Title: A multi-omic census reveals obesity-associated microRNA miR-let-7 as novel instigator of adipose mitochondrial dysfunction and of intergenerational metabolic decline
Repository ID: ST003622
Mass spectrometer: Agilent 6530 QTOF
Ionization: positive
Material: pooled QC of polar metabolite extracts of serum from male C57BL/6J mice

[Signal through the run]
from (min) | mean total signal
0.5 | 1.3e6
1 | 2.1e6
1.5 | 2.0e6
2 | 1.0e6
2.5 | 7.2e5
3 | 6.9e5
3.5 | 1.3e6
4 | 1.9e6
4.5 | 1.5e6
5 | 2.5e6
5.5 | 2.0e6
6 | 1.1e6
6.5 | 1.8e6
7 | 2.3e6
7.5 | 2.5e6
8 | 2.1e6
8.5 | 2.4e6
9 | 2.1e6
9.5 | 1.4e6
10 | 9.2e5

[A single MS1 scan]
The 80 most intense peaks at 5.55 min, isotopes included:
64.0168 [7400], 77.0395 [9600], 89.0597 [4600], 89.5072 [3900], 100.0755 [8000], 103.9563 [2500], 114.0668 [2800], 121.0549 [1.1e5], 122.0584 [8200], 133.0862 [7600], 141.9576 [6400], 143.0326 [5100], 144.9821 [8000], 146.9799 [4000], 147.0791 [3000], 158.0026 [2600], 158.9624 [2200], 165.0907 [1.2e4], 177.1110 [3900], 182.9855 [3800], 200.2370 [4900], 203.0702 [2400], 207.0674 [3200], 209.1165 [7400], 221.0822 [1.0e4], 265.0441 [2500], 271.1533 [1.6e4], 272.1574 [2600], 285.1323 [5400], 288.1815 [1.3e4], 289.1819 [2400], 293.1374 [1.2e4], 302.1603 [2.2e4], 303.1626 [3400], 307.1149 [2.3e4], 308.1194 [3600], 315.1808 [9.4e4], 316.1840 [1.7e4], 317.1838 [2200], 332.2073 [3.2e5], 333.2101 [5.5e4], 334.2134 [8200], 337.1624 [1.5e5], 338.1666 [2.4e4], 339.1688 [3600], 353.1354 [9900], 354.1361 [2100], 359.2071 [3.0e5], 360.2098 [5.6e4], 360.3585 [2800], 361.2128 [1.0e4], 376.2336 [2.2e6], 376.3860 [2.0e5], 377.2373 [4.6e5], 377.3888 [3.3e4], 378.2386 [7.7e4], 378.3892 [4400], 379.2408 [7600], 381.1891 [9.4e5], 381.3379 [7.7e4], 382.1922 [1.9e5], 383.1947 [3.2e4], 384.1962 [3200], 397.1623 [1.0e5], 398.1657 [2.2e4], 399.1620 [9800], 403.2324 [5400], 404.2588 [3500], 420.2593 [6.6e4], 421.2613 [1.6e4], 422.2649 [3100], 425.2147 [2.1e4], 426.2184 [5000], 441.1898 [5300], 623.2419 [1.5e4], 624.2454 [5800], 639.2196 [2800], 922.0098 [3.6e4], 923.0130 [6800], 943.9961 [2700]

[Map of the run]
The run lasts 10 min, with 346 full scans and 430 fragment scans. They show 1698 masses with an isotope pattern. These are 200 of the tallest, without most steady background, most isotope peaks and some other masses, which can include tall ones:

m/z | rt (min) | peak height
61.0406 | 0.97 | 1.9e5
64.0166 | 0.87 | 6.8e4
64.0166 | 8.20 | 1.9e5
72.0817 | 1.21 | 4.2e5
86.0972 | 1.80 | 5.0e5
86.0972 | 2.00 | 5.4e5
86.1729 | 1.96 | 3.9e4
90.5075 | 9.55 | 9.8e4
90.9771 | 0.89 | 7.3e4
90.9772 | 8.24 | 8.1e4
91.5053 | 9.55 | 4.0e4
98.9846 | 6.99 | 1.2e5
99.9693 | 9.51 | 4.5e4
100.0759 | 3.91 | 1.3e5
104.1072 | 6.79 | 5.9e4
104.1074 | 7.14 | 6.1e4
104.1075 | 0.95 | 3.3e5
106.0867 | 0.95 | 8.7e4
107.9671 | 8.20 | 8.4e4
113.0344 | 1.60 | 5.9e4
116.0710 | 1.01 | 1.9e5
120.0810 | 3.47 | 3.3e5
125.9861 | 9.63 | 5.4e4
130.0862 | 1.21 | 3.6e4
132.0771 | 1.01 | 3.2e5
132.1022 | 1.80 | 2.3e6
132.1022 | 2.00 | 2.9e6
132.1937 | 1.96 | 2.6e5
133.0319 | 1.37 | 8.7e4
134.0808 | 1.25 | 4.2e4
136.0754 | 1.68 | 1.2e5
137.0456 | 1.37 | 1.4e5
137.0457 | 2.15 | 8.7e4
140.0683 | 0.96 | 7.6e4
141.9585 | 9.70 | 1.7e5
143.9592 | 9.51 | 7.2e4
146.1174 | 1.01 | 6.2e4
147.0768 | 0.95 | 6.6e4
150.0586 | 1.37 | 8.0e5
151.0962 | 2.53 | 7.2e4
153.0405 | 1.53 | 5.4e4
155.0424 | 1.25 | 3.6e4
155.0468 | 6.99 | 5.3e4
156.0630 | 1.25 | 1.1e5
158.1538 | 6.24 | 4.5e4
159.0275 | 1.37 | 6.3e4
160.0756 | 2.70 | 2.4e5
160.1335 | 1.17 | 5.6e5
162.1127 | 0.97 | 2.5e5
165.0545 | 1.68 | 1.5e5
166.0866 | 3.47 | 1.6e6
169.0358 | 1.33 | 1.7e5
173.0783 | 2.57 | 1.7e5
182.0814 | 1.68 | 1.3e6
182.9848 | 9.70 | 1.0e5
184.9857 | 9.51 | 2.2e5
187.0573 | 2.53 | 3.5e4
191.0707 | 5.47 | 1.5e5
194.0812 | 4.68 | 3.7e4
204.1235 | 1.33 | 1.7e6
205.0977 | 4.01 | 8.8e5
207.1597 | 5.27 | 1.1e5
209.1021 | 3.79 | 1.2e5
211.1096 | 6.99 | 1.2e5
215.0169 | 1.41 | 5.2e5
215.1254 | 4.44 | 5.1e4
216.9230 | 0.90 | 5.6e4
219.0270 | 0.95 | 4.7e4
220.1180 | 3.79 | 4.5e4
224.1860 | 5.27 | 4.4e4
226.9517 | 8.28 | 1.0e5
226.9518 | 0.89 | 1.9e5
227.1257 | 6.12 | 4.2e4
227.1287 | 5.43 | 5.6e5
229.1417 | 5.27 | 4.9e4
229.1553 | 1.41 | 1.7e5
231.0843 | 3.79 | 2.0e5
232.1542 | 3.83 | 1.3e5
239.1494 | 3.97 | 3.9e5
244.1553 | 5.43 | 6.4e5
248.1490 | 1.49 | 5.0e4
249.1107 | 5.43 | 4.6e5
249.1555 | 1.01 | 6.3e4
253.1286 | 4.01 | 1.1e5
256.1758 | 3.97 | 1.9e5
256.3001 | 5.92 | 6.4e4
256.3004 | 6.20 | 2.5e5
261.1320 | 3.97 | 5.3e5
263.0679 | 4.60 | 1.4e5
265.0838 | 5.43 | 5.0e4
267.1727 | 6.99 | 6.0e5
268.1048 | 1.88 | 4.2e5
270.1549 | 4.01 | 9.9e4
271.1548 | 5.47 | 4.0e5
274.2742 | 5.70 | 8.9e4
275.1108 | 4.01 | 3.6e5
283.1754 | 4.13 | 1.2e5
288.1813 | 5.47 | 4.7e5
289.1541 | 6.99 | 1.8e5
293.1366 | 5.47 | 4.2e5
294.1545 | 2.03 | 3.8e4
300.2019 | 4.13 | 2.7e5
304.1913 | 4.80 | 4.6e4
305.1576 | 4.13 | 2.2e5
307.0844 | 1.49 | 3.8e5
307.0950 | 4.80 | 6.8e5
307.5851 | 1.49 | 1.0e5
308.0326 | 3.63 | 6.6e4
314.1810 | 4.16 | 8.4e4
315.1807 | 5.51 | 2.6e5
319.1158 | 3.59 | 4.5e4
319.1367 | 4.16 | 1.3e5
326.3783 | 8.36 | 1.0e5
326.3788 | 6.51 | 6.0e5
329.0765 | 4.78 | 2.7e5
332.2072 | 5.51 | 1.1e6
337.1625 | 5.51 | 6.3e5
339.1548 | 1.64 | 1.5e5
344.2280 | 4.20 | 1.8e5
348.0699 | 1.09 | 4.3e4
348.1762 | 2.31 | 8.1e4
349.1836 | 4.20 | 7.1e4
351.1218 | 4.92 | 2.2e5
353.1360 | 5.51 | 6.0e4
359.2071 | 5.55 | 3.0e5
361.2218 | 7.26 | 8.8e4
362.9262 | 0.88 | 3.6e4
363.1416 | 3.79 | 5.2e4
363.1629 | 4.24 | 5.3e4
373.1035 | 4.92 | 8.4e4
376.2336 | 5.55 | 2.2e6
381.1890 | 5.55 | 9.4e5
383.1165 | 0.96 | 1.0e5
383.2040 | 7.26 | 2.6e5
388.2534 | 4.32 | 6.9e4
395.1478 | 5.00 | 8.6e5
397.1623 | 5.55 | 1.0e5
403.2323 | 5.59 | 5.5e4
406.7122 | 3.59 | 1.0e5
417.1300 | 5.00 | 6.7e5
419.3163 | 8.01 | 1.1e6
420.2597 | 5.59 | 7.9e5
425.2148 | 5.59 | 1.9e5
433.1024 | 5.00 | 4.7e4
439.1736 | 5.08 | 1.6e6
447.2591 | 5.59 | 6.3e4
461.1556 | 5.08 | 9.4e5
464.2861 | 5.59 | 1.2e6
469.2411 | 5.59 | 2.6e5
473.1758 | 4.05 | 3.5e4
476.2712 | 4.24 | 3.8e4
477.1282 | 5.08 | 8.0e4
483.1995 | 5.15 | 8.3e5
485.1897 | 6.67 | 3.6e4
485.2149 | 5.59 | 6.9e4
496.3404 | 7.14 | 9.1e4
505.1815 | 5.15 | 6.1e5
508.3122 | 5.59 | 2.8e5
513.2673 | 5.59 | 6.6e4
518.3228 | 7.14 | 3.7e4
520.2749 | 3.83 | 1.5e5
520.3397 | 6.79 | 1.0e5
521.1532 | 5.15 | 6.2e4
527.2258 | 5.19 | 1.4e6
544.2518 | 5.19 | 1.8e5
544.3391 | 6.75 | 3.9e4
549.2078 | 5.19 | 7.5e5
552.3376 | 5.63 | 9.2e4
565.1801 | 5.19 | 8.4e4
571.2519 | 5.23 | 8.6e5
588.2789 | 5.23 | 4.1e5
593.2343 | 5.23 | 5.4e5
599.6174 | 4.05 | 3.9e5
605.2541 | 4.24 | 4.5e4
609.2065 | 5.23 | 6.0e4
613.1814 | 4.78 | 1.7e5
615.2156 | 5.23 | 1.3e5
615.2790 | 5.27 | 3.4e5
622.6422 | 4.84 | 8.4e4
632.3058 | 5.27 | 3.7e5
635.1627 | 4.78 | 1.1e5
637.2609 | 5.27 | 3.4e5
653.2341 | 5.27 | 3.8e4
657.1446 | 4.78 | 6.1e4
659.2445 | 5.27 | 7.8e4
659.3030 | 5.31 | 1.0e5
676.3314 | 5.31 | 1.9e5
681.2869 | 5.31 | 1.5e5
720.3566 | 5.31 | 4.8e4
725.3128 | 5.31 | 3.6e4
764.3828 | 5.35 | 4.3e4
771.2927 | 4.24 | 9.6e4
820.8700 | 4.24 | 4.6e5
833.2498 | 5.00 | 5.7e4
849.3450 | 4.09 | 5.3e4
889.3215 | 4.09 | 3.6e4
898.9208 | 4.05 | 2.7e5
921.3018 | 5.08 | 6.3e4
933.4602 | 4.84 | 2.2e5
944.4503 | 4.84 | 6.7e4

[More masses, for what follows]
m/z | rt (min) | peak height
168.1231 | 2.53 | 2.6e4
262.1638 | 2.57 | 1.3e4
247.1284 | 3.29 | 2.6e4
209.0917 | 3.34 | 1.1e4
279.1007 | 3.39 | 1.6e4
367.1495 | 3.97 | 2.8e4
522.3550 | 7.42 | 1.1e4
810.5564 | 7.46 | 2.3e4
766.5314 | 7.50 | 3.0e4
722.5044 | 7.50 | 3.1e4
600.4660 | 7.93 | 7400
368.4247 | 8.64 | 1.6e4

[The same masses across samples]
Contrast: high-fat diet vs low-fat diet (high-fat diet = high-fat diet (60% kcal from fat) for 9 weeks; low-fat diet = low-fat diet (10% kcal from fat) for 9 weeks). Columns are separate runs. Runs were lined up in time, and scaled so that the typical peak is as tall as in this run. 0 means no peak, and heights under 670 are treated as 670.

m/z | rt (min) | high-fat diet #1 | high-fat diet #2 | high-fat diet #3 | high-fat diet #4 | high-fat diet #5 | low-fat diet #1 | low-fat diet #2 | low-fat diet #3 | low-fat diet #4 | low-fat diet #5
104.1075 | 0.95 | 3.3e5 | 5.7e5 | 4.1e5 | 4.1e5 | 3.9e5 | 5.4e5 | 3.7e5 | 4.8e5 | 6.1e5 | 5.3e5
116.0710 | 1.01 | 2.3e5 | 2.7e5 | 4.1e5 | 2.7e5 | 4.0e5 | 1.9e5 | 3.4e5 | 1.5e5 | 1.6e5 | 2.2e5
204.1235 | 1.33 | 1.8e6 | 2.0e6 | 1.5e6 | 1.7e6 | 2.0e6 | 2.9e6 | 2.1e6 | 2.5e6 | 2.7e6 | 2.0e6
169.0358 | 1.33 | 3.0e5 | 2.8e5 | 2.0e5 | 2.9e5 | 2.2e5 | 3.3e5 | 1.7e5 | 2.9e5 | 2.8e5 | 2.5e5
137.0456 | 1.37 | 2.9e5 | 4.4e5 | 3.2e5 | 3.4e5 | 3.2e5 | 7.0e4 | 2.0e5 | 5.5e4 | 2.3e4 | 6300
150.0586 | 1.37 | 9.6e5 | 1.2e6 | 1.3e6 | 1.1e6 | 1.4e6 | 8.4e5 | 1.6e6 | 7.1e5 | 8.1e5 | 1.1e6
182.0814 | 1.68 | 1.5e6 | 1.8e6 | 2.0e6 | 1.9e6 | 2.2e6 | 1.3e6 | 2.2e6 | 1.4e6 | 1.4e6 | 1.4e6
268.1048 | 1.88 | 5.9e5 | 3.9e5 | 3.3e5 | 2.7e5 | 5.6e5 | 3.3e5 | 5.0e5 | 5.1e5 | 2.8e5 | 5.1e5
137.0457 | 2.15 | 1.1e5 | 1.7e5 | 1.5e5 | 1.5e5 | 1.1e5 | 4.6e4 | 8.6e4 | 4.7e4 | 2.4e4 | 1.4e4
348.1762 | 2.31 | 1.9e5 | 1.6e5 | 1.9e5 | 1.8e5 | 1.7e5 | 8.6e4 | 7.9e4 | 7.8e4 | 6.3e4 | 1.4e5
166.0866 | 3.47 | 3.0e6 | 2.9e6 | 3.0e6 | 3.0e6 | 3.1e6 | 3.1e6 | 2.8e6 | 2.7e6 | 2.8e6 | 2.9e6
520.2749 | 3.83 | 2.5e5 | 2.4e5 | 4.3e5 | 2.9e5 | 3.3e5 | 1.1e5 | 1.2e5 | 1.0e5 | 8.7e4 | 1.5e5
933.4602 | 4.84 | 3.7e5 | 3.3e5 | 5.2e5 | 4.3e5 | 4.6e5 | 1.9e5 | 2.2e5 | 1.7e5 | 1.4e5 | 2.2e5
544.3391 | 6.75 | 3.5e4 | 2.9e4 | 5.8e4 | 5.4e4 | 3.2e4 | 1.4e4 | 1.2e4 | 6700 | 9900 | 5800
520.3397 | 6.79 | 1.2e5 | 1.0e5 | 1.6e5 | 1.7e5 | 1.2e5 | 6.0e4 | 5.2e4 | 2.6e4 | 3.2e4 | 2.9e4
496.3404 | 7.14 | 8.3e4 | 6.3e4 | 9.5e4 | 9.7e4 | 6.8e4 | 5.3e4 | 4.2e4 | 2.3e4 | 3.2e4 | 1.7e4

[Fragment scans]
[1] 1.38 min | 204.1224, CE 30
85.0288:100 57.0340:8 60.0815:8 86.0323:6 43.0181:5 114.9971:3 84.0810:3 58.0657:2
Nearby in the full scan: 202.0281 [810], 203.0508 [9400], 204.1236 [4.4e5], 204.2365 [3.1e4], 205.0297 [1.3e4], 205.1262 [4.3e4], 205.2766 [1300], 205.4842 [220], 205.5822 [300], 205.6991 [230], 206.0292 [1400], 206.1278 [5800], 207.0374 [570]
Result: [M]+ of Acetylcarnitine (C9H18NO4); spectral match. CC(=O)OC(CC(=O)O)C[N+](C)(C)C.
Peak assignments:
  85.0288: C4H5O2+ acylcarnitine marker
  84.0810: C5H10N+ loss of C4H8O4
  60.0815: C3H10N+ protonated trimethylamine
  58.0657: C3H8N+ dimethyliminium
  57.0340: C3H5O+ loss of C6H13NO3
  43.0181: C2H3O+ loss of C7H15NO3

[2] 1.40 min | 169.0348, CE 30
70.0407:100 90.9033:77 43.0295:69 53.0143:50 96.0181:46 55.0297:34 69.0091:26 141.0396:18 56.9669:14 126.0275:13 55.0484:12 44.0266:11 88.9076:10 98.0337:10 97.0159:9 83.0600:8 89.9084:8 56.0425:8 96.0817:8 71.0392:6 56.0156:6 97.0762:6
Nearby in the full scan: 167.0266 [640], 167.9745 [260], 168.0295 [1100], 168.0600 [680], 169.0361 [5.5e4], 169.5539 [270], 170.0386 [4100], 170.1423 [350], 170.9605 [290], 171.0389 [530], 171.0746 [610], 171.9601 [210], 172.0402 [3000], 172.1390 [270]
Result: Tentatively Uric acid, O=c1[nH]c(=O)c2[nH]c(O)nc2[nH]1 or a related isomer (C5H4N4O3, [M+H]+). (p = 0.57).
Peak assignments:
  141.0396: C4H5N4O2+ loss of CO
  98.0337: C3H4N3O+ loss of C2HNO2
  96.0181: C3H2N3O+ loss of C2H3NO2
  69.0091: C2HN2O+ loss of C3H4N2O2
  55.0297: C2H3N2+ loss of C3H2N2O3
  53.0143: C2HN2+ loss of C3H4N2O3
Possible structures for C5H4N4O3 [M+H]+ (probability):
  Uric acid, O=c1[nH]c(=O)c2[nH]c(O)nc2[nH]1: 41%
  2,4-dihydro-1H-pyrazolo[4,3-d]pyrimidine-3,5,7-trione, O=c1[nH]c(=O)c2[nH][nH]c(=O)c2[nH]1: 7%
  7-oxido-3,7-dihydropurin-7-ium-2,6-dione, O=c1[nH]c2c(c(=O)[nH]1)[NH+]([O-])C=N2: 4%
  other: 48%

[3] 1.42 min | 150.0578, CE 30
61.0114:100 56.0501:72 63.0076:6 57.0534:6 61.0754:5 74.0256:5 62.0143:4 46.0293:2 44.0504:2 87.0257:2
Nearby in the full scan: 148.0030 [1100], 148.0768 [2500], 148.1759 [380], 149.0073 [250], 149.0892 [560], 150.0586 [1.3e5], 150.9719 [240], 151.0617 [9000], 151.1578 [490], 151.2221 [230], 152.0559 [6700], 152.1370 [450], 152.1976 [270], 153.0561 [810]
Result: Neutral formula C5H11NO2S ([M+H]+); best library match Methionine, SMILES CSCCC(N)C(=O)O.
Peak assignments:
  87.0257: C4H7S+ loss of CH5NO2
  61.0114: C2H5S+ loss of C3H7NO2
  56.0501: C3H6N+ loss of C2H6O2S
  46.0293: CH4NO+ loss of C4H8OS
  44.0504: C2H6N+ loss of C3H6O2S

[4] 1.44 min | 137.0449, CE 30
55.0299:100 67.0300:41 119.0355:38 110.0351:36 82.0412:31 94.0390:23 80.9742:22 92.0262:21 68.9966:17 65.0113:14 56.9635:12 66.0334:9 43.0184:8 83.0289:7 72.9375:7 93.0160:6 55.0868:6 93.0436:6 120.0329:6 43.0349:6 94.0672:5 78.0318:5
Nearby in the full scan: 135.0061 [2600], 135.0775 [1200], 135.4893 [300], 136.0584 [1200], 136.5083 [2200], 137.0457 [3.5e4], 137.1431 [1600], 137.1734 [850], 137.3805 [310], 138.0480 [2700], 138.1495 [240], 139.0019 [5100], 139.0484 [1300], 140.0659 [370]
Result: C5H4N4O, [M+H]+: Hypoxanthine or an isomer (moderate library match). O=c1[nH]cnc2[nH]cnc12.
Peak assignments:
  119.0355: C5H3N4+ loss of H2O
  110.0351: C4H4N3O+ loss of HCN
  94.0390: C4H4N3+ loss of HNCO
  82.0412: C3H4N3+ loss of C2HNO
  67.0300: C3H3N2+ loss of C2H2N2O
  55.0299: C2H3N2+ loss of C3H2N2O

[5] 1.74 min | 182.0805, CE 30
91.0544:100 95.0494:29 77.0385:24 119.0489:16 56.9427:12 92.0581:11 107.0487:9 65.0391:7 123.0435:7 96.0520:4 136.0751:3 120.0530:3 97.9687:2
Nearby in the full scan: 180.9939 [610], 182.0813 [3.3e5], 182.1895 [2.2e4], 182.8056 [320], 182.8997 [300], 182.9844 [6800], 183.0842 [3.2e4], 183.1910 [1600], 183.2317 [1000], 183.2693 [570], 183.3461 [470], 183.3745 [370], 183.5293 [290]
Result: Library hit: Tyrosine; C9H11NO3; [M+H]+; NC(Cc1ccc(O)cc1)C(=O)O. Regioisomers cannot be ruled out by MS2.
Peak assignments:
  136.0751: C8H10NO+ tyrosine immonium
  123.0435: C7H7O2+ loss of C2H5NO
  119.0489: C8H7O+ loss of CH5NO2
  107.0487: C7H7O+ hydroxybenzyl
  95.0494: C6H7O+ loss of C3H5NO2
  91.0544: C7H7+ benzyl/tropylium
  77.0385: C6H5+ phenyl
  65.0391: C5H5+ loss of C4H7NO3

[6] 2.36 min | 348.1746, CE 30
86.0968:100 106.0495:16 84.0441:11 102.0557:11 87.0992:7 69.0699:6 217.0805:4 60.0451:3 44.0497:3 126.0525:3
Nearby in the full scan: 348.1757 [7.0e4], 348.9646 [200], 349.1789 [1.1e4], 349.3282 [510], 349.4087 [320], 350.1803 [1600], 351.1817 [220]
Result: Tentatively Ile-Glu-Ser, CCC(C)C(N)C(=O)NC(CCC(=O)O)C(=O)NC(CO)C(=O)O or a related isomer (C14H25N3O7, [M+H]+). (p = 0.54). Likely class: Polypeptides.
Peak assignments:
  217.0805: C8H13N2O5+ loss of C6H13NO2
  106.0495: C3H8NO3+
  102.0557: C4H8NO2+
  86.0968: C5H12N+
  84.0441: C4H6NO+
  69.0699: C5H9+

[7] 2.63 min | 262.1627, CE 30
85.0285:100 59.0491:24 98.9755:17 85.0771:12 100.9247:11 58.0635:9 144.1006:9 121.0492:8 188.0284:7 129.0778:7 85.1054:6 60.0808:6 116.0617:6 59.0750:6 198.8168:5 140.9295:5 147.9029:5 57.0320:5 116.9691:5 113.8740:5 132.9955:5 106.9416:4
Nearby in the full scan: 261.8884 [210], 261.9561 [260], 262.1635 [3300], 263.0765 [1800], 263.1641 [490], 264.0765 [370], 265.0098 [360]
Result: Lipid: CAR 5:0;O (C12H23NO5, [M+H]+). The places of the oxygens and of any double bond are not determined.
Peak assignments:
  121.0492: C4H9O4+ loss of C8H15NO
  85.0285: C4H5O2+ loss of C8H19NO3
  60.0808: C3H10N+
  59.0491: C3H7O+

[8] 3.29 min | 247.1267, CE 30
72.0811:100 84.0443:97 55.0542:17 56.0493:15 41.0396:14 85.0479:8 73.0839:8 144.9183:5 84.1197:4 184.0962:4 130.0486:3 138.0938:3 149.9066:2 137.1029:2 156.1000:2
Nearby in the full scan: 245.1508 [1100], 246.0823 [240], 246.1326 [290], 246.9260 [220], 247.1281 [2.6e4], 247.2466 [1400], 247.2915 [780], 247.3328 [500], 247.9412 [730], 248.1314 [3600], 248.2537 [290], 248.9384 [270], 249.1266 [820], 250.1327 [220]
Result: Tentatively gamma-glutamylvaline, CC(C)C(NC(=O)CCC(N)C(=O)O)C(=O)O (C10H18N2O5, [M+H]+). (p = 0.68). Likely class: Carboxylic acids and derivatives.
Peak assignments:
  84.0443: C4H6NO+ loss of C6H13NO4
  72.0811: C4H10N+ loss of C6H9NO5
  56.0493: C3H6N+ loss of C7H13NO5
  55.0542: C4H7+ loss of C6H12N2O5
  41.0396: C3H5+
Possible structures for C10H18N2O5 [M+H]+ (probability):
  gamma-glutamylvaline, CC(C)C(NC(=O)CCC(N)C(=O)O)C(=O)O: 68%
  other: 32%

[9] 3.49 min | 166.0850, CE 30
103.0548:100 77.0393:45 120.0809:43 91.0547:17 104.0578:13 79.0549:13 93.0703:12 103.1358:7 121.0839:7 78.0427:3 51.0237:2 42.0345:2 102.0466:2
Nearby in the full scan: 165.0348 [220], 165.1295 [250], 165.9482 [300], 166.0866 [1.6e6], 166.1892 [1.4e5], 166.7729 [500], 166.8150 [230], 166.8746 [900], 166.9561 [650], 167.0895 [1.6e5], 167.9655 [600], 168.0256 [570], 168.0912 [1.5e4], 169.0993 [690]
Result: Neutral formula C9H11NO2 ([M+H]+); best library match Phenylalanine, SMILES C(=O)(O)C(N)Cc1ccccc1.
Peak assignments:
  120.0809: C8H10N+ phenylalanine immonium
  103.0548: C8H7+ loss of CH5NO2
  93.0703: C7H9+ loss of C2H3NO2
  91.0547: C7H7+ benzyl/tropylium
  79.0549: C6H7+ loss of C3H5NO2
  77.0393: C6H5+ phenyl

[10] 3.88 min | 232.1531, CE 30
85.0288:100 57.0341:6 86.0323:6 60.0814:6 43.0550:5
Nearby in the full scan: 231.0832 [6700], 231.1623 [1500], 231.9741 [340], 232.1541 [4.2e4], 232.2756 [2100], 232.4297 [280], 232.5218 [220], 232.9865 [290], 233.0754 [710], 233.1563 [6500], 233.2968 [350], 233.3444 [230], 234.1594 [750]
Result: [M+H]+ of CAR 4:0, C11H21NO4; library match, given at the level the spectrum supports.
Peak assignments:
  85.0288: C4H5O2+ loss of C7H17NO2
  60.0814: C3H10N+ loss of C8H12O4
  57.0341: C3H5O+ loss of C8H17NO3
  43.0550: C3H7+ loss of C8H15NO4

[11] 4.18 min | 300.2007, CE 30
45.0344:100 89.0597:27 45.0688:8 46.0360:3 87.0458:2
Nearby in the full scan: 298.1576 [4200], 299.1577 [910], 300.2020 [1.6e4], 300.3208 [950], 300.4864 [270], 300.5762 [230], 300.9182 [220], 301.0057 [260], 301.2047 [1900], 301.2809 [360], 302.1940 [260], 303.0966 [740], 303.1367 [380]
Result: Likely Hexaethylene glycol, OCCOCCOCCOCCOCCOCCO (C12H26O7, [M+NH4]+). (p = 0.87).
Peak assignments:
  89.0597: C4H9O2+
  45.0688: C3H9+
  45.0344: C2H5O+
Possible structures for C12H26O7 [M+NH4]+ (probability):
  Hexaethylene glycol, OCCOCCOCCOCCOCCOCCO: 87%
  other: 13%

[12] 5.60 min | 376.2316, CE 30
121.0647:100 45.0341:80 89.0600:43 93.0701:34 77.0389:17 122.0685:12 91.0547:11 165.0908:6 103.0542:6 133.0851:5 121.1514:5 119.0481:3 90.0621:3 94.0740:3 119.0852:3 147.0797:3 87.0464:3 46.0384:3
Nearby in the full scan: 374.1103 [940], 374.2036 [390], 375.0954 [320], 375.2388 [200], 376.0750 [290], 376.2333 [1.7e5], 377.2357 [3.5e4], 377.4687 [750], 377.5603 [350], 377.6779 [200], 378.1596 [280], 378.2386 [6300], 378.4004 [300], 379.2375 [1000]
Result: Tentatively OCCOCCOCCOCCOCCOCCOc1ccccc1 (C18H30O7, [M+NH4]+). (p = 0.62).
Peak assignments:
  165.0908: C10H13O2+
  133.0851: C6H13O3+
  121.0647: C8H9O+
  103.0542: C8H7+
  93.0701: C7H9+
  91.0547: C7H7+
  89.0600: C4H9O2+
  77.0389: C6H5+
  45.0341: C2H5O+
Possible structures for C18H30O7 [M+NH4]+ (probability):
  OCCOCCOCCOCCOCCOCCOc1ccccc1: 62%
  other: 38%

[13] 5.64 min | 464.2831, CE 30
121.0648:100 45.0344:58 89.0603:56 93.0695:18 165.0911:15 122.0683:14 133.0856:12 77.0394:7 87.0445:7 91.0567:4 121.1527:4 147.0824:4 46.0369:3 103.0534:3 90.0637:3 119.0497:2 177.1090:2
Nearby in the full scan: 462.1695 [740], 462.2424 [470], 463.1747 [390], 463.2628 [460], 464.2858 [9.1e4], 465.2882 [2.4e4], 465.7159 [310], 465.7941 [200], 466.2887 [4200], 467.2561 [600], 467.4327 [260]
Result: Tentatively OCCOCCOCCOCCOCCOCCOCCOCCOc1ccccc1 (C22H38O9, [M+NH4]+). (p = 0.63).
Peak assignments:
  165.0911: C10H13O2+
  133.0856: C6H13O3+
  121.0648: C8H9O+
  93.0695: C7H9+
  89.0603: C4H9O2+
  87.0445: C4H7O2+
  77.0394: C6H5+
  45.0344: C2H5O+
Possible structures for C22H38O9 [M+NH4]+ (probability):
  OCCOCCOCCOCCOCCOCCOCCOCCOc1ccccc1: 63%
  other: 37%

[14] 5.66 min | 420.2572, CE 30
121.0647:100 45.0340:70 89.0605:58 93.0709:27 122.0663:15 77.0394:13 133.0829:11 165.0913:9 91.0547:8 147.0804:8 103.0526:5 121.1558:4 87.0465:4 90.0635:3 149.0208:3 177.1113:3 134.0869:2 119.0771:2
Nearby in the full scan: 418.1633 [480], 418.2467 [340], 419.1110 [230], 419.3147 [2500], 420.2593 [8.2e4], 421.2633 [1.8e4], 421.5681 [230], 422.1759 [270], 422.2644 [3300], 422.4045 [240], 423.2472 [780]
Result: Likely OCCOCCOCCOCCOCCOCCOCCOc1ccccc1 (C20H34O8, [M+NH4]+). (p = 0.73).
Peak assignments:
  165.0913: C10H13O2+
  147.0804: C10H11O+
  121.0647: C8H9O+
  93.0709: C7H9+
  91.0547: C7H7+
  89.0605: C4H9O2+
  77.0394: C6H5+ phenyl
  45.0340: C2H5O+
Possible structures for C20H34O8 [M+NH4]+ (probability):
  OCCOCCOCCOCCOCCOCCOCCOc1ccccc1: 73%
  other: 27%

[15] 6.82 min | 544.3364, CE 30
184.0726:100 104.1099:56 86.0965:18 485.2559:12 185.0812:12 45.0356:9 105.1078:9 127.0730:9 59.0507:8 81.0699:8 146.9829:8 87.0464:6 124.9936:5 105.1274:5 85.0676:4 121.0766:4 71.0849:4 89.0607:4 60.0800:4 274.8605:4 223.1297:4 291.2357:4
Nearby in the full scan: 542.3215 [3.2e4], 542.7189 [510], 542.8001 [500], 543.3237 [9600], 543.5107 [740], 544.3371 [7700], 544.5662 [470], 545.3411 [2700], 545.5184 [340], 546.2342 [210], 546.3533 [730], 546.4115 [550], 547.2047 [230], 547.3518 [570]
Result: Tentatively the lipid LPC 20:4 (C28H50NO7P, [M+H]+). (p = 0.61).
Peak assignments:
  185.0812: C9H13O4+
  184.0726: C5H15NO4P+
  86.0965: C5H12N+
  81.0699: C6H9+
  71.0849: C5H11+
  60.0800: C3H10N+

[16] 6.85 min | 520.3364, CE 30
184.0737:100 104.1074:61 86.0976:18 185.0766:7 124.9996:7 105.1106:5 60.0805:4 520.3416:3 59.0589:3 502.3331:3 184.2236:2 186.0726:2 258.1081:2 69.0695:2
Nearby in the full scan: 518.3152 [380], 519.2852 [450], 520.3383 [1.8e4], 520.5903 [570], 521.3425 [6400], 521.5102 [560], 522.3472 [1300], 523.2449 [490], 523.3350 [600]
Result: Level 3: LPC 18:2 | C26H50NO7P | [M+H]+.
Peak assignments:
  520.3416: C26H51NO7P+ precursor
  184.0737: C5H15NO4P+
  124.9996: C2H6O4P+
  104.1074: C5H14NO+
  86.0976: C5H12N+

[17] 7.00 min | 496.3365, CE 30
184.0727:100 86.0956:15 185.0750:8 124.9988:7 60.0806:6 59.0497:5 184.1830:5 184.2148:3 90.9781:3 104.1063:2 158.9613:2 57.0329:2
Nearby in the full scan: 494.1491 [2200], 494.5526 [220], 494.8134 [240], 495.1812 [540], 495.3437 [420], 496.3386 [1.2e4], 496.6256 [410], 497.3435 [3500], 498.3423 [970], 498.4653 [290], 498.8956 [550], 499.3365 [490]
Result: [M+H]+ of LPC 16:0, C24H50NO7P (rule-based lipid annotation).
Peak assignments:
  184.0727: C5H15NO4P+
  124.9988: C2H6O4P+
  86.0956: C5H12N+
  60.0806: C3H10N+
  59.0497: C3H7O+

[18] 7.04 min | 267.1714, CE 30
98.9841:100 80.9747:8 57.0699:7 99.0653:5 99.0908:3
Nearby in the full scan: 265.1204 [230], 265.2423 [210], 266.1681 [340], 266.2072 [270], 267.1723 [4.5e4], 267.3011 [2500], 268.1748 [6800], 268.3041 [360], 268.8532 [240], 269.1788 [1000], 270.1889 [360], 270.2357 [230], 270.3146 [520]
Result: Tentatively Tributyl phosphate, CCCCOP(=O)(OCCCC)OCCCC or a related isomer (C12H27O4P, [M+H]+). (p = 0.59).
Peak assignments:
  98.9841: H4O4P+ loss of C12H24
  80.9747: H2O3P+ loss of C12H26O
  57.0699: C4H9+
Possible structures for C12H27O4P [M+H]+ (probability):
  Tributyl phosphate, CCCCOP(=O)(OCCCC)OCCCC: 46%
  Triisobutyl phosphate, CC(C)COP(=O)(OCC(C)C)OCC(C)C: 13%
  other: 41%

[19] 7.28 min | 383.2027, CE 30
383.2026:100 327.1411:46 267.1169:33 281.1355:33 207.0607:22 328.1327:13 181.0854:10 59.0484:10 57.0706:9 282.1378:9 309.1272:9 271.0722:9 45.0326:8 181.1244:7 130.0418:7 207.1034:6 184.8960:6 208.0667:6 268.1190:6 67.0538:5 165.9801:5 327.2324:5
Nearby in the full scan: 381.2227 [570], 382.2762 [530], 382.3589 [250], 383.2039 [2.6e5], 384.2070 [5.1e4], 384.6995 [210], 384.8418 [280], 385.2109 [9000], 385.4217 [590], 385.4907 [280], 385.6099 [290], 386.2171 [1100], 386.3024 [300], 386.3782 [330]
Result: Tentatively Tributyl citrate, CCCCOC(=O)CC(O)(CC(=O)OCCCC)C(=O)OCCCC (C18H32O7, [M+Na]+).

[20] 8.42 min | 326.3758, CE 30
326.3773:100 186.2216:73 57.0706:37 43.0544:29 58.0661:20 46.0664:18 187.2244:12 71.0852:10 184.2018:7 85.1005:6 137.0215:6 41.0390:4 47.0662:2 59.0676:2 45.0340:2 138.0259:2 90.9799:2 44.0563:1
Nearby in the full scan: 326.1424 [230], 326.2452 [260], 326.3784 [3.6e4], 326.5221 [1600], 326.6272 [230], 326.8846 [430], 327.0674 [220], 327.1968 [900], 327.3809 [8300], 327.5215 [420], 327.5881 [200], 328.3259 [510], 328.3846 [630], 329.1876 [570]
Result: Likely Didecyl-dimethylammonium, CCCCCCCCCC[N+](C)(C)CCCCCCCCCC or a close isomer (C22H48N, [M]+). (p = 0.79).
Peak assignments:
  326.3773: C22H48N+ precursor
  186.2216: C12H28N+ loss of C10H20
  85.1005: C6H13+
  71.0852: C5H11+
  58.0661: C3H8N+
  57.0706: C4H9+
  46.0664: C2H8N+
  43.0544: C3H7+
  41.0390: C3H5+
Possible structures for C22H48N [M]+ (probability):
  Didecyl-dimethylammonium, CCCCCCCCCC[N+](C)(C)CCCCCCCCCC: 46%
  other: 54%

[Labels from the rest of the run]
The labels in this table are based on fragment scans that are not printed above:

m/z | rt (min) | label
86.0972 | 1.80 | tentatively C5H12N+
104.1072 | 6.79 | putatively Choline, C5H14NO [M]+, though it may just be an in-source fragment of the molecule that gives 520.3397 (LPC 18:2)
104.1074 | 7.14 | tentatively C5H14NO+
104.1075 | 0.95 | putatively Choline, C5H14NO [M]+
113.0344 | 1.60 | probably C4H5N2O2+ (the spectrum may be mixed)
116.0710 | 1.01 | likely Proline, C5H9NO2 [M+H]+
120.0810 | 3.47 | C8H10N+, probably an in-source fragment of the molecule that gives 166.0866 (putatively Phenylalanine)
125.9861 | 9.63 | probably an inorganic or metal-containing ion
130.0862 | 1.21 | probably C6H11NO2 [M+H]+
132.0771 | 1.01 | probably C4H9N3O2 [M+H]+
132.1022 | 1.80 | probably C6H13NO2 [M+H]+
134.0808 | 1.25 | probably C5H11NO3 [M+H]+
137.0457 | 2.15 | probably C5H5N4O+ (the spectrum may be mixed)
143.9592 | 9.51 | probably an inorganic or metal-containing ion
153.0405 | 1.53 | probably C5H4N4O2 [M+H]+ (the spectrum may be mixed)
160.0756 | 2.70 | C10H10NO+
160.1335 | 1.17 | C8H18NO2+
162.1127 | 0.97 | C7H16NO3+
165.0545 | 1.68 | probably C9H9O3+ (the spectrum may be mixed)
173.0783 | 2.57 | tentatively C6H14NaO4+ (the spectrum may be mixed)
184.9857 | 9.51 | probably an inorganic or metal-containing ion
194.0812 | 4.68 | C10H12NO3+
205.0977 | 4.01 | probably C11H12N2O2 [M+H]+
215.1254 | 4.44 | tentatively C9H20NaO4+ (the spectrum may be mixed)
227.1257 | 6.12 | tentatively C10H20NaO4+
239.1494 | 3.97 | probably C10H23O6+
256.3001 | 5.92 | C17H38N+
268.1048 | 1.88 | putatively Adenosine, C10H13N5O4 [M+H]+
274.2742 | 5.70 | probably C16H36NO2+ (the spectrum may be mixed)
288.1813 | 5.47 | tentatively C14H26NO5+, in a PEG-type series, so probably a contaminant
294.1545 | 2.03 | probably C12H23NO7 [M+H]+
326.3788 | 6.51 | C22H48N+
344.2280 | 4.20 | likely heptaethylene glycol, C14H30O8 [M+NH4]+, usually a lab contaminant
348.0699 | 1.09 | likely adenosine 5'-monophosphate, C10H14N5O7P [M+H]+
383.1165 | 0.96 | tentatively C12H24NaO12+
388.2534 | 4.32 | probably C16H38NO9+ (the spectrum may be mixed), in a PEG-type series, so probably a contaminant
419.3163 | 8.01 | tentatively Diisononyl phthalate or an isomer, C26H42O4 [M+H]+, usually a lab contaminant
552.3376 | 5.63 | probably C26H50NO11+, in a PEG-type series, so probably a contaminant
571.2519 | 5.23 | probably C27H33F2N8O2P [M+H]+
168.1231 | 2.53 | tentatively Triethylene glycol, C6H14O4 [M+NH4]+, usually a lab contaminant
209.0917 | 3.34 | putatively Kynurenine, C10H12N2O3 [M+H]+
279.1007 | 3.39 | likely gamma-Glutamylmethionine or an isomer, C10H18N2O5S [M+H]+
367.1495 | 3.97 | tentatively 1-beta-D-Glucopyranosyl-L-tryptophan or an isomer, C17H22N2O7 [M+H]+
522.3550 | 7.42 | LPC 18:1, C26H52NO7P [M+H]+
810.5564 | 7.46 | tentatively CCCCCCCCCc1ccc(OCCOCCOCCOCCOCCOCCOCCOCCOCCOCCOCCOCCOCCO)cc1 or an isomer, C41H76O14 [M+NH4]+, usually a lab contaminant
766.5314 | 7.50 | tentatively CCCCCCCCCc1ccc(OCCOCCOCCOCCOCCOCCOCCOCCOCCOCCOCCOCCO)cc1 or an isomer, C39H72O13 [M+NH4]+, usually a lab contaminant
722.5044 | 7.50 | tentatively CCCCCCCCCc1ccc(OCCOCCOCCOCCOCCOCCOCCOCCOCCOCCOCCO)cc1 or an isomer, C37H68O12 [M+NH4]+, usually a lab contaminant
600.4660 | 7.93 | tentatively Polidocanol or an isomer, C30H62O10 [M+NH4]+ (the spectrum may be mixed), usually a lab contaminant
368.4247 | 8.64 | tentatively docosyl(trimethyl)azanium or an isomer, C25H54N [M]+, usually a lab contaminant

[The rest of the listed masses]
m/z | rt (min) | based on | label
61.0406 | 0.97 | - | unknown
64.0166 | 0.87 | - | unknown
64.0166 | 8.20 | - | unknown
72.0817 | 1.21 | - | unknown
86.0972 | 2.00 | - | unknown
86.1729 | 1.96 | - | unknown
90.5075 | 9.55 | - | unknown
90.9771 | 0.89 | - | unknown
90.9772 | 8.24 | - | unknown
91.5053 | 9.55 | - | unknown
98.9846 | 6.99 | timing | probably an in-source fragment of the molecule that gives 267.1727 (tentatively Tributyl phosphate or an isomer), usually a lab contaminant
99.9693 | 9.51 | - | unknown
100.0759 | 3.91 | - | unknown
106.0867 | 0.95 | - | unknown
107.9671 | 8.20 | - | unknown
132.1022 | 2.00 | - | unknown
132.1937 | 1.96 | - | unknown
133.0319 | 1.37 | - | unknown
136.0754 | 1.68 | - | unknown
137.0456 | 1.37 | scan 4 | tentatively Hypoxanthine or an isomer, C5H4N4O [M+H]+
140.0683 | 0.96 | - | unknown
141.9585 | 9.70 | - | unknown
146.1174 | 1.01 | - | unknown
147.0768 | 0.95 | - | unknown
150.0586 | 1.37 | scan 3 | putatively Methionine, C5H11NO2S [M+H]+
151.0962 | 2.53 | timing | probably [M+H]+ of the molecule that gives 168.1231 (tentatively Triethylene glycol), usually a lab contaminant
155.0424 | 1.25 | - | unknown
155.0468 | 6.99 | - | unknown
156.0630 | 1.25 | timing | probably [M+Na]+ of the molecule that gives 134.0808 (C5H11NO3)
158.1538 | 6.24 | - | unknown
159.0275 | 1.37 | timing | probably [M+Na]+ of the molecule that gives 137.0456 (tentatively Hypoxanthine or an isomer)
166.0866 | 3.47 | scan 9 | putatively Phenylalanine, C9H11NO2 [M+H]+
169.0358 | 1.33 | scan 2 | tentatively Uric acid or an isomer, C5H4N4O3 [M+H]+
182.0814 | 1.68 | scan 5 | putatively Tyrosine, C9H11NO3 [M+H]+
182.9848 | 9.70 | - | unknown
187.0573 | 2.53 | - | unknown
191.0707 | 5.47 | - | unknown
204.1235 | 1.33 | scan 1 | putatively Acetylcarnitine, C9H18NO4 [M]+
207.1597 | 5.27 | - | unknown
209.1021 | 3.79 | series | likely a PEG-type polymer or detergent, in a series 44.026 Da apart in neutral mass
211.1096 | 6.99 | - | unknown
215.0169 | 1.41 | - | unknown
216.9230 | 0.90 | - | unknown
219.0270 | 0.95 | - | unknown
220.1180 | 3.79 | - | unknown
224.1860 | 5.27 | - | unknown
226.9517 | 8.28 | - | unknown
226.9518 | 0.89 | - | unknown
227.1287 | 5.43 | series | likely a PEG-type polymer or detergent, in a series 44.026 Da apart in neutral mass
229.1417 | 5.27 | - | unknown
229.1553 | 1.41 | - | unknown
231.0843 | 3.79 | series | likely a PEG-type polymer or detergent, in a series 44.026 Da apart in neutral mass
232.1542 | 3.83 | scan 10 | putatively CAR 4:0, C11H21NO4 [M+H]+
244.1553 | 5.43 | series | likely a PEG-type polymer or detergent, in a series 44.026 Da apart in neutral mass
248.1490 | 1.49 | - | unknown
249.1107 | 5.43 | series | likely a PEG-type polymer or detergent, in a series 44.026 Da apart in neutral mass
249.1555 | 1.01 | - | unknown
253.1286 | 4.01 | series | likely a PEG-type polymer or detergent, in a series 44.026 Da apart in neutral mass
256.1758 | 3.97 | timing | probably [M+NH4]+ of the molecule that gives 239.1494 (C10H22O6)
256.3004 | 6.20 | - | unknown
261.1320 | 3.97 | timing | probably [M+Na]+ of the molecule that gives 239.1494 (C10H22O6)
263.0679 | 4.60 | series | likely a PEG-type polymer or detergent, in a series 44.026 Da apart in neutral mass
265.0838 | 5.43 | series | likely a PEG-type polymer or detergent, in a series 44.026 Da apart in neutral mass
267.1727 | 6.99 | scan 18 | tentatively Tributyl phosphate or an isomer, C12H27O4P [M+H]+, usually a lab contaminant
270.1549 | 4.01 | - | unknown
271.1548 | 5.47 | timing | probably [M+H]+ of the molecule that gives 288.1813 (tentatively C14H22O5), in a PEG-type series, so probably a contaminant
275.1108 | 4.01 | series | likely a PEG-type polymer or detergent, in a series 44.026 Da apart in neutral mass
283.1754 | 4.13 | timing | probably [M+H]+ of the molecule that gives 300.2019 (likely Hexaethylene glycol), usually a lab contaminant
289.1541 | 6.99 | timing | probably [M+Na]+ of the molecule that gives 267.1727 (tentatively Tributyl phosphate or an isomer), usually a lab contaminant
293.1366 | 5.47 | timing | probably [M+Na]+ of the molecule that gives 288.1813 (tentatively C14H22O5), in a PEG-type series, so probably a contaminant
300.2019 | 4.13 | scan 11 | likely Hexaethylene glycol, C12H26O7 [M+NH4]+, usually a lab contaminant
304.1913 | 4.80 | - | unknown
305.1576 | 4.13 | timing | probably [M+Na]+ of the molecule that gives 300.2019 (likely Hexaethylene glycol), usually a lab contaminant
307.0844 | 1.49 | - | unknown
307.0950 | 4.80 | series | likely a PEG-type polymer or detergent, in a series 44.026 Da apart in neutral mass
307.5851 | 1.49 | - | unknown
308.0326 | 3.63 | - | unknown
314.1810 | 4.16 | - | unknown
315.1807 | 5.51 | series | likely a PEG-type polymer or detergent, in a series 44.026 Da apart in neutral mass
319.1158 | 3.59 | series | likely a PEG-type polymer or detergent, in a series 44.026 Da apart in neutral mass
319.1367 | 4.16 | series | likely a PEG-type polymer or detergent, in a series 44.026 Da apart in neutral mass
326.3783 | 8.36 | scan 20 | likely Didecyl-dimethylammonium or an isomer, C22H48N [M]+, usually a lab contaminant
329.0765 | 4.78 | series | likely a PEG-type polymer or detergent, in a series 44.026 Da apart in neutral mass
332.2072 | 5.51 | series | likely a PEG-type polymer or detergent, in a series 44.026 Da apart in neutral mass
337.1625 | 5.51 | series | likely a PEG-type polymer or detergent, in a series 44.026 Da apart in neutral mass
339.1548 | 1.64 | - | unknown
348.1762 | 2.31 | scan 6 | tentatively Ile-Glu-Ser or an isomer, C14H25N3O7 [M+H]+
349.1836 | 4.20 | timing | probably [M+Na]+ of the molecule that gives 344.2280 (likely heptaethylene glycol), usually a lab contaminant
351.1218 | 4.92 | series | likely a PEG-type polymer or detergent, in a series 44.026 Da apart in neutral mass
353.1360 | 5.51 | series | likely a PEG-type polymer or detergent, in a series 44.026 Da apart in neutral mass
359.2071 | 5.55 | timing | probably [M+H]+ of the molecule that gives 376.2336 (tentatively OCCOCCOCCOCCOCCOCCOc1ccccc1), usually a lab contaminant
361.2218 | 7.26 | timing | probably [M+H]+ of the molecule that gives 383.2040 (tentatively Tributyl citrate), usually a lab contaminant
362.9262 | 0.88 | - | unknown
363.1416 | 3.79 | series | likely a PEG-type polymer or detergent, in a series 44.026 Da apart in neutral mass
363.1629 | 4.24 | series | likely a PEG-type polymer or detergent, in a series 44.026 Da apart in neutral mass
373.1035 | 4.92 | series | likely a PEG-type polymer or detergent, in a series 44.026 Da apart in neutral mass
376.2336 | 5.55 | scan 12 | tentatively OCCOCCOCCOCCOCCOCCOc1ccccc1, C18H30O7 [M+NH4]+, usually a lab contaminant
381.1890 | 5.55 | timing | probably [M+Na]+ of the molecule that gives 376.2336 (tentatively OCCOCCOCCOCCOCCOCCOc1ccccc1), usually a lab contaminant
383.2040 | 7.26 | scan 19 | tentatively Tributyl citrate, C18H32O7 [M+Na]+, usually a lab contaminant
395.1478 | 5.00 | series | likely a PEG-type polymer or detergent, in a series 44.026 Da apart in neutral mass
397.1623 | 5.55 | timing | probably [M+K]+ of the molecule that gives 376.2336 (tentatively OCCOCCOCCOCCOCCOCCOc1ccccc1), usually a lab contaminant
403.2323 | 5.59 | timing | probably [M+H]+ of the molecule that gives 420.2597 (likely OCCOCCOCCOCCOCCOCCOCCOc1ccccc1), usually a lab contaminant
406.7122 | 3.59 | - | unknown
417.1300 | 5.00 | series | likely a PEG-type polymer or detergent, in a series 44.026 Da apart in neutral mass
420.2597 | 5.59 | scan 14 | likely OCCOCCOCCOCCOCCOCCOCCOc1ccccc1, C20H34O8 [M+NH4]+, usually a lab contaminant
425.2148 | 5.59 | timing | probably [M+Na]+ of the molecule that gives 420.2597 (likely OCCOCCOCCOCCOCCOCCOCCOc1ccccc1), usually a lab contaminant
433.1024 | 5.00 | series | likely a PEG-type polymer or detergent, in a series 44.026 Da apart in neutral mass
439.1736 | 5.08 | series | likely a PEG-type polymer or detergent, in a series 44.026 Da apart in neutral mass
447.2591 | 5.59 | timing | probably [M+H]+ of the molecule that gives 464.2861 (tentatively OCCOCCOCCOCCOCCOCCOCCOCCOc1ccccc1), usually a lab contaminant
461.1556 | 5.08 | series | likely a PEG-type polymer or detergent, in a series 44.026 Da apart in neutral mass
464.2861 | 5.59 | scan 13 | tentatively OCCOCCOCCOCCOCCOCCOCCOCCOc1ccccc1, C22H38O9 [M+NH4]+, usually a lab contaminant
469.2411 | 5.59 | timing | probably [M+Na]+ of the molecule that gives 464.2861 (tentatively OCCOCCOCCOCCOCCOCCOCCOCCOc1ccccc1), usually a lab contaminant
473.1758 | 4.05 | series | likely a PEG-type polymer or detergent, in a series 44.026 Da apart in neutral mass
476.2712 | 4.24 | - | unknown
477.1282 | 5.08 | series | likely a PEG-type polymer or detergent, in a series 44.026 Da apart in neutral mass
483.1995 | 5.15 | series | likely a PEG-type polymer or detergent, in a series 44.026 Da apart in neutral mass
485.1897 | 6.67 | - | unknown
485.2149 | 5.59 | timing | probably [M+K]+ of the molecule that gives 464.2861 (tentatively OCCOCCOCCOCCOCCOCCOCCOCCOc1ccccc1), usually a lab contaminant
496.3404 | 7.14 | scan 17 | LPC 16:0, C24H50NO7P [M+H]+
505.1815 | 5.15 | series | likely a PEG-type polymer or detergent, in a series 44.026 Da apart in neutral mass
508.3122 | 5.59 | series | likely a PEG-type polymer or detergent, in a series 44.026 Da apart in neutral mass
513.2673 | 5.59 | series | likely a PEG-type polymer or detergent, in a series 44.026 Da apart in neutral mass
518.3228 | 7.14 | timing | probably [M+Na]+ of the molecule that gives 496.3404 (LPC 16:0)
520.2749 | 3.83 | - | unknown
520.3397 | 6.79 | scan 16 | LPC 18:2, C26H50NO7P [M+H]+
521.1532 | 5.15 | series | likely a PEG-type polymer or detergent, in a series 44.026 Da apart in neutral mass
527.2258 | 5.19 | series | likely a PEG-type polymer or detergent, in a series 44.026 Da apart in neutral mass
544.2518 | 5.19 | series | likely a PEG-type polymer or detergent, in a series 44.026 Da apart in neutral mass
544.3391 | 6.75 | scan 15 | tentatively LPC 20:4, C28H50NO7P [M+H]+
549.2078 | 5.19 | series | likely a PEG-type polymer or detergent, in a series 44.026 Da apart in neutral mass
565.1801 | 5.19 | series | likely a PEG-type polymer or detergent, in a series 44.026 Da apart in neutral mass
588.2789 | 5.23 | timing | probably [M+NH4]+ of the molecule that gives 571.2519 (C27H33F2N8O2P)
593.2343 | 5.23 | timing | probably [M+Na]+ of the molecule that gives 571.2519 (C27H33F2N8O2P)
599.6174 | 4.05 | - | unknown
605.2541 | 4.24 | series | likely a PEG-type polymer or detergent, in a series 44.026 Da apart in neutral mass
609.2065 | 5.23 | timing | probably [M+K]+ of the molecule that gives 571.2519 (C27H33F2N8O2P)
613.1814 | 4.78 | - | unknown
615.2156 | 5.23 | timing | probably [M+2Na-H]+ of the molecule that gives 571.2519 (C27H33F2N8O2P)
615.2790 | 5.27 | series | likely a PEG-type polymer or detergent, in a series 44.026 Da apart in neutral mass
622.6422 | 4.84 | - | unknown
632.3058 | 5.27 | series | likely a PEG-type polymer or detergent, in a series 44.026 Da apart in neutral mass
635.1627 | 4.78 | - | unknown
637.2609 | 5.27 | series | likely a PEG-type polymer or detergent, in a series 44.026 Da apart in neutral mass
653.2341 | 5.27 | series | likely a PEG-type polymer or detergent, in a series 44.026 Da apart in neutral mass
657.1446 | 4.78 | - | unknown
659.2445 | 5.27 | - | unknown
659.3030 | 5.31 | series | likely a PEG-type polymer or detergent, in a series 44.026 Da apart in neutral mass
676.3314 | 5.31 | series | likely a PEG-type polymer or detergent, in a series 44.026 Da apart in neutral mass
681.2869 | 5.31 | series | likely a PEG-type polymer or detergent, in a series 44.026 Da apart in neutral mass
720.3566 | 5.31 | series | likely a PEG-type polymer or detergent, in a series 44.026 Da apart in neutral mass
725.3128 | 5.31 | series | likely a PEG-type polymer or detergent, in a series 44.026 Da apart in neutral mass
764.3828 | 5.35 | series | likely a PEG-type polymer or detergent, in a series 44.026 Da apart in neutral mass
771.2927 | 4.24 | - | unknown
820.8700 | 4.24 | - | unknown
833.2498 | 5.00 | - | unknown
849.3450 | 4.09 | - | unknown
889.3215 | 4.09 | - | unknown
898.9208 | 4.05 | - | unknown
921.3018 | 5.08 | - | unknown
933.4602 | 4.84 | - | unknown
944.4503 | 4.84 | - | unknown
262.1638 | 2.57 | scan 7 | CAR 5:0;O, C12H23NO5 [M+H]+
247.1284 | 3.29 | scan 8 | tentatively gamma-glutamylvaline, C10H18N2O5 [M+H]+

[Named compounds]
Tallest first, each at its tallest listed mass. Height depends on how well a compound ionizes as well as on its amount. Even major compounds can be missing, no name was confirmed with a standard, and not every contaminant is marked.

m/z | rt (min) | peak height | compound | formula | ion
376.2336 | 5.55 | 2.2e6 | tentatively OCCOCCOCCOCCOCCOCCOc1ccccc1, usually a lab contaminant | C18H30O7 | [M+NH4]+
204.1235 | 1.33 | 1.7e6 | putatively Acetylcarnitine | C9H18NO4 | [M]+
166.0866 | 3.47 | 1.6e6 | putatively Phenylalanine | C9H11NO2 | [M+H]+
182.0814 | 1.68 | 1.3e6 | putatively Tyrosine | C9H11NO3 | [M+H]+
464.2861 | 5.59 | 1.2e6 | tentatively OCCOCCOCCOCCOCCOCCOCCOCCOc1ccccc1, usually a lab contaminant | C22H38O9 | [M+NH4]+
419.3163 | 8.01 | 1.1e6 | tentatively Diisononyl phthalate or an isomer, usually a lab contaminant | C26H42O4 | [M+H]+
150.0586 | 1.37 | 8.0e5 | putatively Methionine | C5H11NO2S | [M+H]+
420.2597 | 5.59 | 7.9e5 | likely OCCOCCOCCOCCOCCOCCOCCOc1ccccc1, usually a lab contaminant | C20H34O8 | [M+NH4]+
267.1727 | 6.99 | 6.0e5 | tentatively Tributyl phosphate or an isomer, usually a lab contaminant | C12H27O4P | [M+H]+
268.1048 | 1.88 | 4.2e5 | putatively Adenosine | C10H13N5O4 | [M+H]+
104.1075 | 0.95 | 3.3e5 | putatively Choline | C5H14NO | [M]+
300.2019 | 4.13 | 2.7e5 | likely Hexaethylene glycol, usually a lab contaminant | C12H26O7 | [M+NH4]+
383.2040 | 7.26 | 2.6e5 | tentatively Tributyl citrate, usually a lab contaminant | C18H32O7 | [M+Na]+
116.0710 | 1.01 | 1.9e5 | likely Proline | C5H9NO2 | [M+H]+
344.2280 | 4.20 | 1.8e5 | likely heptaethylene glycol, usually a lab contaminant | C14H30O8 | [M+NH4]+
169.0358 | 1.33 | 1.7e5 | tentatively Uric acid or an isomer | C5H4N4O3 | [M+H]+
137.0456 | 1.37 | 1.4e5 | tentatively Hypoxanthine or an isomer | C5H4N4O | [M+H]+
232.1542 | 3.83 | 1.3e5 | putatively CAR 4:0 | C11H21NO4 | [M+H]+
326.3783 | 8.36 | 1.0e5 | likely Didecyl-dimethylammonium or an isomer, usually a lab contaminant | C22H48N | [M]+
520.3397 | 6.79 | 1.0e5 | LPC 18:2 | C26H50NO7P | [M+H]+
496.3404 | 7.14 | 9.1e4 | LPC 16:0 | C24H50NO7P | [M+H]+
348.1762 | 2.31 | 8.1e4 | tentatively Ile-Glu-Ser or an isomer | C14H25N3O7 | [M+H]+
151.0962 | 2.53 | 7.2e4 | tentatively Triethylene glycol, usually a lab contaminant | C6H14O4 | probably [M+H]+
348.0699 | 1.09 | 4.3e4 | likely adenosine 5'-monophosphate | C10H14N5O7P | [M+H]+
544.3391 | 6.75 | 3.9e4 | tentatively LPC 20:4 | C28H50NO7P | [M+H]+
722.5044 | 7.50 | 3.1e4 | tentatively CCCCCCCCCc1ccc(OCCOCCOCCOCCOCCOCCOCCOCCOCCOCCOCCO)cc1 or an isomer, usually a lab contaminant | C37H68O12 | [M+NH4]+
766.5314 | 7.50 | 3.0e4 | tentatively CCCCCCCCCc1ccc(OCCOCCOCCOCCOCCOCCOCCOCCOCCOCCOCCOCCO)cc1 or an isomer, usually a lab contaminant | C39H72O13 | [M+NH4]+
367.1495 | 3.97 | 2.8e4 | tentatively 1-beta-D-Glucopyranosyl-L-tryptophan or an isomer | C17H22N2O7 | [M+H]+
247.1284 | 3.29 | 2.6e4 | tentatively gamma-glutamylvaline | C10H18N2O5 | [M+H]+
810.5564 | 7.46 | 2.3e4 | tentatively CCCCCCCCCc1ccc(OCCOCCOCCOCCOCCOCCOCCOCCOCCOCCOCCOCCOCCO)cc1 or an isomer, usually a lab contaminant | C41H76O14 | [M+NH4]+
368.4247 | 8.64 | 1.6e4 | tentatively docosyl(trimethyl)azanium or an isomer, usually a lab contaminant | C25H54N | [M]+
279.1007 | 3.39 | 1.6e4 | likely gamma-Glutamylmethionine or an isomer | C10H18N2O5S | [M+H]+
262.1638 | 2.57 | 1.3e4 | CAR 5:0;O | C12H23NO5 | [M+H]+
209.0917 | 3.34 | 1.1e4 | putatively Kynurenine | C10H12N2O3 | [M+H]+
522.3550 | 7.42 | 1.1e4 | LPC 18:1 | C26H52NO7P | [M+H]+
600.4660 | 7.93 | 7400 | tentatively Polidocanol or an isomer (the spectrum may be mixed), usually a lab contaminant | C30H62O10 | [M+NH4]+

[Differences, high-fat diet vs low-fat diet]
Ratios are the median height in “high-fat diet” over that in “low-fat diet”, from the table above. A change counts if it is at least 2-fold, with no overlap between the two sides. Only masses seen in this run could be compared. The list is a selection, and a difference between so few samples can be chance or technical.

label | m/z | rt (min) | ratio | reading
tentatively Hypoxanthine or an isomer, C5H4N4O [M+H]+ | 137.0456 | 1.37 | 5.8 | up in high-fat diet
LPC 18:2, C26H50NO7P [M+H]+ | 520.3397 | 6.79 | 3.8 | up in high-fat diet
tentatively LPC 20:4, C28H50NO7P [M+H]+ | 544.3391 | 6.75 | 3.5 | up in high-fat diet
probably C5H5N4O+ (the spectrum may be mixed) | 137.0457 | 2.15 | 3.3 | up in high-fat diet
unknown | 520.2749 | 3.83 | 2.6 | up in high-fat diet
LPC 16:0, C24H50NO7P [M+H]+ | 496.3404 | 7.14 | 2.6 | up in high-fat diet
tentatively Ile-Glu-Ser or an isomer, C14H25N3O7 [M+H]+ | 348.1762 | 2.31 | 2.3 | up in high-fat diet
unknown | 933.4602 | 4.84 | 2.3 | up in high-fat diet
putatively Methionine, C5H11NO2S [M+H]+ | 150.0586 | 1.37 | 1.4 | no clear difference
likely Proline, C5H9NO2 [M+H]+ | 116.0710 | 1.01 | 1.4 | no clear difference
putatively Tyrosine, C9H11NO3 [M+H]+ | 182.0814 | 1.68 | 1.4 | no clear difference
putatively Phenylalanine, C9H11NO2 [M+H]+ | 166.0866 | 3.47 | 1.1 | no clear difference
tentatively Uric acid or an isomer, C5H4N4O3 [M+H]+ | 169.0358 | 1.33 | 1 | no clear difference
putatively Adenosine, C10H13N5O4 [M+H]+ | 268.1048 | 1.88 | 0.78 | no clear difference
putatively Choline, C5H14NO [M]+ | 104.1075 | 0.95 | 0.77 | no clear difference
putatively Acetylcarnitine, C9H18NO4 [M]+ | 204.1235 | 1.33 | 0.72 | no clear difference